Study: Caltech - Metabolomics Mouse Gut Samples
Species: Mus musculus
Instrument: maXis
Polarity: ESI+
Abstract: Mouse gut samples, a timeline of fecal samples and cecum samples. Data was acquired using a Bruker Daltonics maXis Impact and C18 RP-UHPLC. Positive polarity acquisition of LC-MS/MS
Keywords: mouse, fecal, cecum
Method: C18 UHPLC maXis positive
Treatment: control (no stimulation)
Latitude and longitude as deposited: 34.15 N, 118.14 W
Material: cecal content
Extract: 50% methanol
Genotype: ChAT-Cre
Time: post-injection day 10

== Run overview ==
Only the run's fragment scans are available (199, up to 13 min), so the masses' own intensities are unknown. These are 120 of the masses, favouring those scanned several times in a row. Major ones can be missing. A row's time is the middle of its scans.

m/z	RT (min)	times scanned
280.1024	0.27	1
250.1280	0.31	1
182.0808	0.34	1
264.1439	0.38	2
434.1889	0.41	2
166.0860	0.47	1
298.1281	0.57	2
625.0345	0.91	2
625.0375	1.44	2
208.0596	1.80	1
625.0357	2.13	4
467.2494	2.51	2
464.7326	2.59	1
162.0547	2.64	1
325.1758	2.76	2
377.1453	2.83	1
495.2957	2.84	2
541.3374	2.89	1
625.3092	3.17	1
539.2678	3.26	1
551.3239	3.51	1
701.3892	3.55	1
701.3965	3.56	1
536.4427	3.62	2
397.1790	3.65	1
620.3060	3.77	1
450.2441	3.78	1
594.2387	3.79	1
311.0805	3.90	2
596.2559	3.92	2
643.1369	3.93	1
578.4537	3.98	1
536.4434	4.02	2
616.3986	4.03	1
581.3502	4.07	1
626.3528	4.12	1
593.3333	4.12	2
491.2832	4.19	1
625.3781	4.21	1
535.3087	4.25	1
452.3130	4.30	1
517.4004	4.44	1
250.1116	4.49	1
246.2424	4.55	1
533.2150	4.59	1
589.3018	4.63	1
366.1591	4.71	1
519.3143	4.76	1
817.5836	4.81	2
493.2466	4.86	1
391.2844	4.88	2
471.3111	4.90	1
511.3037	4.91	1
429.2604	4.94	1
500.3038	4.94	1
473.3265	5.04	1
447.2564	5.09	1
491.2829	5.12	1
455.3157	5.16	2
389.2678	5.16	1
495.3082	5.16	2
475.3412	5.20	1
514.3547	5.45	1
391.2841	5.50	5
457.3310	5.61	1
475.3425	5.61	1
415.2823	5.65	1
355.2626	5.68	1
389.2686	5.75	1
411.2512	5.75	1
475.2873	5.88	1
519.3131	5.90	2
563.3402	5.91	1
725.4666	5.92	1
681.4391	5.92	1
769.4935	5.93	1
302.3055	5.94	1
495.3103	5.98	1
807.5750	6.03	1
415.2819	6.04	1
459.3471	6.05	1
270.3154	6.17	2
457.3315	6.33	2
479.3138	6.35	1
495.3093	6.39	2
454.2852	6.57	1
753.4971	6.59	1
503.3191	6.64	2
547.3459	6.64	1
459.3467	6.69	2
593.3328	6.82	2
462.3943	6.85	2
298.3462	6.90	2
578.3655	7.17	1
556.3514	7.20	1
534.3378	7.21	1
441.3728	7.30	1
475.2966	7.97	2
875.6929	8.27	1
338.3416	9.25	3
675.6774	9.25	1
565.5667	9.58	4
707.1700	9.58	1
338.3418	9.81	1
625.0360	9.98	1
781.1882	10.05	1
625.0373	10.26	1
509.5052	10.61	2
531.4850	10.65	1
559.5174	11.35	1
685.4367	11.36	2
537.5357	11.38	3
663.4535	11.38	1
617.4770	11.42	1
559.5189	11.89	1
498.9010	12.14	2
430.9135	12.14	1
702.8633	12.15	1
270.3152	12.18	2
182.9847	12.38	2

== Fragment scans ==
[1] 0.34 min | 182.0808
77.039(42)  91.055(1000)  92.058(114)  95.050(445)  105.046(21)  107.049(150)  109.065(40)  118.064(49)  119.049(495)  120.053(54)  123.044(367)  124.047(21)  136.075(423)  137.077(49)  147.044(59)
Neutral losses: CH2O2 (formic acid (or H2O + CO)) to 136.075. Diagnostic: 136.075 tyrosine immonium, 91.055 benzyl/tropylium. [M+H]+ of Tyrosine (C9H11NO3); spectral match. O=C(O)C(N)Cc1ccc(O)cc1. Belongs to Organic acids and derivatives > Carboxylic acids and derivatives.

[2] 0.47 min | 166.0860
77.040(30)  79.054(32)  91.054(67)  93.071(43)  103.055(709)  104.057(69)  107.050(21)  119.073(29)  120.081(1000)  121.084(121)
Assigned ions: 120.081 C8H10N+, 103.055 C8H7+. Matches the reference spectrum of Phenylalanine. Formula C9H11NO2, ion [M+H]+, structure NC(Cc1ccccc1)C(=O)O. Class: Organic acids and derivatives > Carboxylic acids and derivatives.

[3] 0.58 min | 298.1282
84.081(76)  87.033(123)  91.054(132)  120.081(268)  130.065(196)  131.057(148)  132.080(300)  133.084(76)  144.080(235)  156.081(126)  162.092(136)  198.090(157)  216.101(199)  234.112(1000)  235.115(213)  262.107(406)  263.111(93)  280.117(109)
Fragments: 234.112 C13H16NO3+, 216.101 C13H14NO2+, 162.092 C10H12NO+, 132.080 C9H10N+, 130.065 C9H8N+, 120.081 C8H10N+. C14H20NO6+; most likely C14H19NO6 as [M+H]+. No structure assigned. Likely class: Carboxylic acids and derivatives.
Chance of each structure for C14H19NO6 [M+H]+:
  O=C(O)C(Cc1ccccc1)NCC1(O)OCC(O)C1O (28%)
  O=CC(NC(Cc1ccccc1)C(=O)O)C(O)C(O)CO (in silico) (5%)
  O=C(O)C(Cc1ccccc1)N=CC(O)C(O)C(O)CO (in silico) (3%)
  something else (64%)

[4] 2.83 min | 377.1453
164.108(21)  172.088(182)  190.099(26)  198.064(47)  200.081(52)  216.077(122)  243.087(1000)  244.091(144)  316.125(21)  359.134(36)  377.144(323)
Assigned product ions: 216.077 C11H10N3O2+, 172.088 C10H10N3+. [M+H]+ of Riboflavin (C17H20N4O6); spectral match. O=c1[nH]c(=O)nc2n(CC(O)C(O)C(O)CO)c3cc(C)c(C)cc3nc1-2. Class: Organoheterocyclic compounds > Pteridines and derivatives.

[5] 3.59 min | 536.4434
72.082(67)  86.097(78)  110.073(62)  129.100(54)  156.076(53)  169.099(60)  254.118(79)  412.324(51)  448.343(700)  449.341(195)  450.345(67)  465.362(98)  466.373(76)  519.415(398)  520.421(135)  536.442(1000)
Assigned product ions: 519.415 C31H55N2O4+, 448.343 C27H46NO4+, 254.118 C16H16NO2+, 86.097 C5H12N+. C31H58N3O4+; most likely C31H57N3O4 as [M+H]+. No structure assigned. Likely class: Steroids and steroid derivatives.
Chance of each structure for C31H57N3O4 [M+H]+:
  CC(CCC(=O)NCCCNCCCCN)C1CCC2C3C(O)C(O)C4CC(O)CCC4(C)C3CCC12C (in silico) (13%)
  Spermidine-CA, CC(CCC(=O)NCCCNCCCCN)C1CCC2C3C(O)CC4CC(O)CCC4(C)C3CC(O)C12C (in silico) (3%)
  something else (84%)

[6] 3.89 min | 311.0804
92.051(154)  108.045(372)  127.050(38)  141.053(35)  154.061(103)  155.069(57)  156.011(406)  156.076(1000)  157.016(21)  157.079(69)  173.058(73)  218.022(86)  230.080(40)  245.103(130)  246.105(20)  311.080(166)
Peaks explained: 245.103 C12H13N4O2+, 218.022 C6H8N3O4S+, 156.076 C6H10N3O2+, 156.011 C6H6NO2S+, 154.061 C6H8N3O2+, 108.045 C6H6NO+. [M+H]+ of C12H14N4O4S, probably Sulfadimethoxine, COc1cc(NS(=O)(=O)c2ccc(N)cc2)nc(OC)n1. Likely class: Benzene and substituted derivatives.
Chance of each structure for C12H14N4O4S [M+H]+:
  Sulfadimethoxine, COc1cc(NS(=O)(=O)c2ccc(N)cc2)nc(OC)n1 (79%)
  sulphamoprine, COc1cc(OC)nc(NS(=O)(=O)c2ccc(N)cc2)n1 (9%)
  Sulfadoxine, COc1ncnc(NS(=O)(=O)c2ccc(N)cc2)c1OC (5%)
  something else (7%)

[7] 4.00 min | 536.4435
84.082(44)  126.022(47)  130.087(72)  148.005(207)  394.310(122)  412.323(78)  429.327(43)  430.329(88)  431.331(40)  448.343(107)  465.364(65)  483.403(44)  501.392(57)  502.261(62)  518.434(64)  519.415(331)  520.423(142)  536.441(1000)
Losses from the precursor: H2O to 518.434. Peaks explained: 519.415 C31H55N2O4+, 448.343 C27H46NO4+. C31H58N3O4+; most likely C31H57N3O4 as [M+H]+. No structure assigned.

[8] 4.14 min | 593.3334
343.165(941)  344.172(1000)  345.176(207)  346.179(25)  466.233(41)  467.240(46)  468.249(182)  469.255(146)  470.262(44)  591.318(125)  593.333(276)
Peaks explained: 468.249 C26H34N3O5+, 466.233 C26H32N3O5+, 343.165 C19H23N2O4+. C33H45N4O6+; most likely C33H44N4O6 as [M+H]+. No structure assigned.

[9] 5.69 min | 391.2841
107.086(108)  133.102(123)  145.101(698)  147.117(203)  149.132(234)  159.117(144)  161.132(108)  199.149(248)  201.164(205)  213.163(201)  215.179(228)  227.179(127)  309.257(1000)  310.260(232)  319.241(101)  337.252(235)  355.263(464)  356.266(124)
Losses: H4O2 (two waters) to 355.263. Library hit: 12-Ketolithocholic acid; C24H38O4; [M+H]+; C1C(=O)C2(C)C(C(C)CCC(=O)O)CCC2C2CCC3CC(O)CCC3(C)C12. Stereochemistry is not determined. Belongs to Lipids and lipid-like molecules > Steroids and steroid derivatives.

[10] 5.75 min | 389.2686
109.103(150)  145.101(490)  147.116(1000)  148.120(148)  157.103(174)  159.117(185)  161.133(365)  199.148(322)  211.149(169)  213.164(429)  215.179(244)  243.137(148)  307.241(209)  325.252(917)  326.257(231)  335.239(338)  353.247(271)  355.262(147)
Losses from the precursor: 2 H2O to 353.247. Assigned product ions: 325.252 C23H33O+, 213.164 C16H21+, 147.116 C11H15+, 145.101 C11H13+. [M+H]+ of C24H36O4; best candidate, uncertain: 3,12-Diketocholanic acid, CC(CCC(=O)O)C1CCC2C3CCC4CC(=O)CCC4(C)C3CC(=O)C12C. Likely class: Steroids and steroid derivatives.
Chance of each structure for C24H36O4 [M+H]+:
  3,12-Diketocholanic acid, CC(CCC(=O)O)C1CCC2C3CCC4CC(=O)CCC4(C)C3CC(=O)C12C (68%)
  7,12-Dioxo-5beta-cholan-24-oic acid, CC(CCC(=O)O)C1CCC2C3C(=O)CC4CCCCC4(C)C3CC(=O)C12C (3%)
  something else (29%)

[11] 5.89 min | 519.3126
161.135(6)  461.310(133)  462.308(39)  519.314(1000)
[M+Na]+ of C24H48O10; best candidate, uncertain: CCCCCCCCOCCOCCOCCOCCOCCOCCOCCOCC(=O)O. Likely class: Carboxylic acids and derivatives.
Chance of each structure for C24H48O10 [M+Na]+:
  CCCCCCCCOCCOCCOCCOCCOCCOCCOCCOCC(=O)O (60%)
  something else (40%)

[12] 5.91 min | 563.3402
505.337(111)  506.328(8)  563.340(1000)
[M+Na]+ of C26H52O11; best candidate, uncertain: CCCCCCCCOCCOCCOCCOCCOCCOCCOCCOCCOCC(=O)O. A better scan would help confirm this.
Chance of each structure for C26H52O11 [M+Na]+:
  CCCCCCCCOCCOCCOCCOCCOCCOCCOCCOCCOCC(=O)O (59%)
  something else (41%)

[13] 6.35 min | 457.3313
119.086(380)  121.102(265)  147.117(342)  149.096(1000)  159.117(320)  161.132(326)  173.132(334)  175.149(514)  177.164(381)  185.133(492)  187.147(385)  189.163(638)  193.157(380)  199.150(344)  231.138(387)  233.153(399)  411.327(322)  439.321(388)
Losses from the precursor: H2O to 439.321, CH2O2 to 411.327. Peaks explained: 185.133 C14H17+, 175.149 C13H19+, 149.096 C10H13O+. C29H45O4+; most likely C29H44O4 as [M+H]+. No structure assigned.
Chance of each structure for C29H44O4 [M+H]+:
  30-Norhederagenin, C=C1CCC2(C(=O)O)CCC3(C)C(=CCC4C5(C)CCC(O)C(C)(CO)C5CCC43C)C2C1 (11%)
  CC(C)=CCCC1=C2C(CC3(C)C2CC(O)C2C4(C)CCC(O)C(C)C4CCC23C)OC1=O (4%)
  something else (85%)

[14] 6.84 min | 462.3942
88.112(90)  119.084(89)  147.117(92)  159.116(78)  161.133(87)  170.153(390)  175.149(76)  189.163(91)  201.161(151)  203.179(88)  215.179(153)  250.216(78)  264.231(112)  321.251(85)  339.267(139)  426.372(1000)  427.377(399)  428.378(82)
Assigned ions: 426.372 C29H48NO+, 215.179 C16H23+, 170.153 C10H20NO+, 147.117 C11H15+. C29H52NO3+; most likely C29H51NO3 as [M+H]+. No structure assigned. Likely class: Steroids and steroid derivatives.

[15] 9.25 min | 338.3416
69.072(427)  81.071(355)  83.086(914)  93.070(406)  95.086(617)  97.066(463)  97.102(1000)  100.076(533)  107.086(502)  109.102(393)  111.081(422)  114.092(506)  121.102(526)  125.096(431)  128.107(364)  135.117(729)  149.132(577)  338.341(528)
Peaks explained: 135.117 C10H15+, 97.102 C7H13+, 95.086 C7H11+, 83.086 C6H11+. C22H44NO+; most likely C22H43NO as [M+H]+. No structure assigned. Likely class: Fatty Acyls.

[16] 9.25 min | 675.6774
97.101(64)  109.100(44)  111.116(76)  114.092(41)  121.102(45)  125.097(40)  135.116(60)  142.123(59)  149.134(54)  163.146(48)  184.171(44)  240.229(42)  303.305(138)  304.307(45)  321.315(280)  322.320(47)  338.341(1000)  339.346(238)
Comes out with scan 15, and together they fit one molecule, C22H43NO, as [M+H]+ there and [2M+H]+ here. A weak lead: FA 22:1 amide, C22H43NO, [2M+H]+. This ion alone may not settle the call.

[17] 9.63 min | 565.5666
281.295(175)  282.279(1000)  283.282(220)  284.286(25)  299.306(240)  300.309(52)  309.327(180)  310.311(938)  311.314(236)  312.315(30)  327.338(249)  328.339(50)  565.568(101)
Assigned product ions: 327.338 C20H43N2O+, 310.311 C20H40NO+, 309.327 C20H41N2+, 299.306 C18H39N2O+, 282.279 C18H36NO+, 281.295 C18H37N2+. [M+H]+ of C36H72N2O2; probably N-[2-(hexadecanoylamino)ethyl]octadecanamide, CCCCCCCCCCCCCCCCCC(=O)NCCNC(=O)CCCCCCCCCCCCCCC or a near isomer. Likely class: Fatty Acyls.

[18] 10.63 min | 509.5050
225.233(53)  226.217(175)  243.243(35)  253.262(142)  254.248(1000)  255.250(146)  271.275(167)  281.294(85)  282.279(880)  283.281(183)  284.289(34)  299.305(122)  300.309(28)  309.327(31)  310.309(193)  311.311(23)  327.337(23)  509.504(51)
Fragments: 282.279 C18H36NO+, 254.248 C16H32NO+. Tentatively N-[2-(tetradecanoylamino)ethyl]hexadecanamide, CCCCCCCCCCCCCCCC(=O)NCCNC(=O)CCCCCCCCCCCCC or a related isomer (C32H64N2O2, [M+H]+). Likely class: Fatty Acyls.

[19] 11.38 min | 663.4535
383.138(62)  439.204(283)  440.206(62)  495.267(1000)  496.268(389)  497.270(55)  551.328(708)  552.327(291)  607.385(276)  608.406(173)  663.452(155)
Assigned ions: 551.328 C34H48O4P+, 495.267 C30H40O4P+, 439.204 C26H32O4P+. Neutral formula C42H63O4P ([M+H]+); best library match Tris(2,4-di-tert-butylphenyl)phosphate, SMILES CC(C)(C)c1cc(C(C)(C)C)ccc1OP(=O)(Oc1ccc(C(C)(C)C)cc1C(C)(C)C)Oc1ccc(C(C)(C)C)cc1C(C)(C)C. (Organic acids and derivatives > Organic phosphoric acids and derivatives)

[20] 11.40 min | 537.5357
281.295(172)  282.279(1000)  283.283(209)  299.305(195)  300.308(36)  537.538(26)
Tentatively N-[2-(hexadecanoylamino)ethyl]hexadecanamide, CCCCCCCCCCCCCCCC(=O)NCCNC(=O)CCCCCCCCCCCCCCC or a related isomer (C34H68N2O2, [M+H]+). Likely class: Fatty Acyls.

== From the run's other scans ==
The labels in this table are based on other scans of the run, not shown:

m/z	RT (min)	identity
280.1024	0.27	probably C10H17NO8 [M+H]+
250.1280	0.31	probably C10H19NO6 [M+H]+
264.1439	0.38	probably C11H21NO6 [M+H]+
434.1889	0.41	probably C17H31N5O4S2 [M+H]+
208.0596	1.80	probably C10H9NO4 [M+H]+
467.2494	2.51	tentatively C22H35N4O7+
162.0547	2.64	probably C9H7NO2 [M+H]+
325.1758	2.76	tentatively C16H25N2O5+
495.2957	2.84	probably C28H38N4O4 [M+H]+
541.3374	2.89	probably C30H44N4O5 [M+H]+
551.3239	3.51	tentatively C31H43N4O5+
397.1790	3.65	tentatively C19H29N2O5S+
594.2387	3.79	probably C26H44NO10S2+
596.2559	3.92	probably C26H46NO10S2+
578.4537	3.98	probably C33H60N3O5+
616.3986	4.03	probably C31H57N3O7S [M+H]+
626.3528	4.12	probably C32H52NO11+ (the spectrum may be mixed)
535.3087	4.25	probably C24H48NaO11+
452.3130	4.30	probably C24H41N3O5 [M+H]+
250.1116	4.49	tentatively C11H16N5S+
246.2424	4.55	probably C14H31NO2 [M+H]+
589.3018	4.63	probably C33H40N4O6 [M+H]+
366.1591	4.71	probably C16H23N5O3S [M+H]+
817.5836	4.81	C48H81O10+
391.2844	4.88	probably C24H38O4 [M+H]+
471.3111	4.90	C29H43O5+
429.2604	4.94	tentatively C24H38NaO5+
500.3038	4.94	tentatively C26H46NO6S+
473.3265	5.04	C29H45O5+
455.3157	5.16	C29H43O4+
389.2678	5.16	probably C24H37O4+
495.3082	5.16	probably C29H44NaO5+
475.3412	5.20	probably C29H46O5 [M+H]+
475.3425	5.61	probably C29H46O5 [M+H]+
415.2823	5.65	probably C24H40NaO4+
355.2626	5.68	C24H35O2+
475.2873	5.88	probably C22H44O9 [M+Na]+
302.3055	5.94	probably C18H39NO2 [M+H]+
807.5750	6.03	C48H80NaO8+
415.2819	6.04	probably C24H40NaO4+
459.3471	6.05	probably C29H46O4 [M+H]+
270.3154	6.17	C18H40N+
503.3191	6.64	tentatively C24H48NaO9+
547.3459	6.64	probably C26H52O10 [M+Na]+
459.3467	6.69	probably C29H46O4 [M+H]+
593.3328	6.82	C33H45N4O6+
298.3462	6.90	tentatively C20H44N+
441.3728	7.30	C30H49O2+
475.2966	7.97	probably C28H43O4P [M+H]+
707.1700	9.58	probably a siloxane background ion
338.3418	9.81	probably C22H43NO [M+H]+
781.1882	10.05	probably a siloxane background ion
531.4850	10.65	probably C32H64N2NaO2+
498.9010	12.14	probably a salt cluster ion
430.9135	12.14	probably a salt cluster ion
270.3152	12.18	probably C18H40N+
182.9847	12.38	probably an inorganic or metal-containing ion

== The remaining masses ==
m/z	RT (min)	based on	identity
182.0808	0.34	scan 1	putatively Tyrosine, C9H11NO3 [M+H]+
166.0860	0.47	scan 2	putatively Phenylalanine, C9H11NO2 [M+H]+
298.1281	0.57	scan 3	probably C14H19NO6 [M+H]+
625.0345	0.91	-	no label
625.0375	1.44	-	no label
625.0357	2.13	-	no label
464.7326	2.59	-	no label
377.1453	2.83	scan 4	putatively Riboflavin, C17H20N4O6 [M+H]+
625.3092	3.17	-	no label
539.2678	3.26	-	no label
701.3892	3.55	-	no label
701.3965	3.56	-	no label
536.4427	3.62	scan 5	probably C31H57N3O4 [M+H]+
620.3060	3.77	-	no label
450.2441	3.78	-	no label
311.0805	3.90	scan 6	likely Sulfadimethoxine, C12H14N4O4S [M+H]+, often an added standard
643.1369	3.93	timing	probably [2M+Na]+ of the molecule that gives 311.0805 (likely Sulfadimethoxine), often an added standard
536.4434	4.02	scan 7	probably C31H57N3O4 [M+H]+
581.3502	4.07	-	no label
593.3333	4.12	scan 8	probably C33H44N4O6 [M+H]+
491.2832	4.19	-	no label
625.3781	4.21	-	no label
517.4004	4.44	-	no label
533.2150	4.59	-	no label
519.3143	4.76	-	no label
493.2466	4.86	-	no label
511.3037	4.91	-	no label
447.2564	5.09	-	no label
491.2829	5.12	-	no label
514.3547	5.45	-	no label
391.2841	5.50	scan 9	putatively 12-Ketolithocholic acid, C24H38O4 [M+H]+
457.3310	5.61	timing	probably [M+H-H2O]+ of the molecule that gives 475.3425 (C29H46O5)
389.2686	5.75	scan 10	tentatively 3,12-Diketocholanic acid, C24H36O4 [M+H]+
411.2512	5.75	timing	probably [M+Na]+ of the molecule that gives 389.2686 (tentatively 3,12-Diketocholanic acid)
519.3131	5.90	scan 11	tentatively CCCCCCCCOCCOCCOCCOCCOCCOCCOCCOCC(=O)O, C24H48O10 [M+Na]+, usually a lab contaminant
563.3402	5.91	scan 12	tentatively CCCCCCCCOCCOCCOCCOCCOCCOCCOCCOCCOCC(=O)O, C26H52O11 [M+Na]+, usually a lab contaminant
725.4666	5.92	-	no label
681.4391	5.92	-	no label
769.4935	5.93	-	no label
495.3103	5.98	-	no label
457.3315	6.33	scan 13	probably C29H44O4 [M+H]+
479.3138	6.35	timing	probably [M+Na]+ of the molecule that gives 457.3315 (C29H44O4)
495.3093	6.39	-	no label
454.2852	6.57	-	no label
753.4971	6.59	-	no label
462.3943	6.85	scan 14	probably C29H51NO3 [M+H]+
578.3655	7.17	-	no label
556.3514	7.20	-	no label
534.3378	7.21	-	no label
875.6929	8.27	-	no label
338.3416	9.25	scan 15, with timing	probably [M+H]+ of the molecule that gives 675.6774 (tentatively FA 22:1 amide), usually a lab contaminant
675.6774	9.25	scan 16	tentatively FA 22:1 amide, C22H43NO [2M+H]+, usually a lab contaminant
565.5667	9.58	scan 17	likely N-[2-(hexadecanoylamino)ethyl]octadecanamide or an isomer, C36H72N2O2 [M+H]+, usually a lab contaminant
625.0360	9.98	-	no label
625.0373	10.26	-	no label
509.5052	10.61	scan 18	tentatively N-[2-(tetradecanoylamino)ethyl]hexadecanamide or an isomer, C32H64N2O2 [M+H]+, usually a lab contaminant
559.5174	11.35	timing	probably [M+Na]+ of the molecule that gives 537.5357 (tentatively N-[2-(hexadecanoylamino)ethyl]hexadecanamide or an isomer), usually a lab contaminant
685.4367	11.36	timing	probably [M+Na]+ of the molecule that gives 663.4535 (putatively Tris(2,4-di-tert-butylphenyl)phosphate), usually a lab contaminant
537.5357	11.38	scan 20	tentatively N-[2-(hexadecanoylamino)ethyl]hexadecanamide or an isomer, C34H68N2O2 [M+H]+, usually a lab contaminant
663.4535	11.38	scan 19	putatively Tris(2,4-di-tert-butylphenyl)phosphate, C42H63O4P [M+H]+, usually a lab contaminant
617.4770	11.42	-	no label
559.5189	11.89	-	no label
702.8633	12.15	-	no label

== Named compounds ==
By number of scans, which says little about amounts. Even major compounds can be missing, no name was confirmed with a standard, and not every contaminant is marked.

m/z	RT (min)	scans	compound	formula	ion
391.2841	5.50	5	putatively 12-Ketolithocholic acid	C24H38O4	[M+H]+
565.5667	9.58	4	likely N-[2-(hexadecanoylamino)ethyl]octadecanamide or an isomer, usually a lab contaminant	C36H72N2O2	[M+H]+
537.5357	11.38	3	tentatively N-[2-(hexadecanoylamino)ethyl]hexadecanamide or an isomer, usually a lab contaminant	C34H68N2O2	[M+H]+
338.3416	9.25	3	tentatively FA 22:1 amide, usually a lab contaminant	C22H43NO	probably [M+H]+
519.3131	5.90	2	tentatively CCCCCCCCOCCOCCOCCOCCOCCOCCOCCOCC(=O)O, usually a lab contaminant	C24H48O10	[M+Na]+
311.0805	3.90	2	likely Sulfadimethoxine, often an added standard	C12H14N4O4S	[M+H]+
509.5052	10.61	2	tentatively N-[2-(tetradecanoylamino)ethyl]hexadecanamide or an isomer, usually a lab contaminant	C32H64N2O2	[M+H]+
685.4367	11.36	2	putatively Tris(2,4-di-tert-butylphenyl)phosphate, usually a lab contaminant	C42H63O4P	probably [M+Na]+
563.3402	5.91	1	tentatively CCCCCCCCOCCOCCOCCOCCOCCOCCOCCOCCOCC(=O)O, usually a lab contaminant	C26H52O11	[M+Na]+
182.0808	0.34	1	putatively Tyrosine	C9H11NO3	[M+H]+
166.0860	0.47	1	putatively Phenylalanine	C9H11NO2	[M+H]+
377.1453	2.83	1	putatively Riboflavin	C17H20N4O6	[M+H]+
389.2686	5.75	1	tentatively 3,12-Diketocholanic acid	C24H36O4	[M+H]+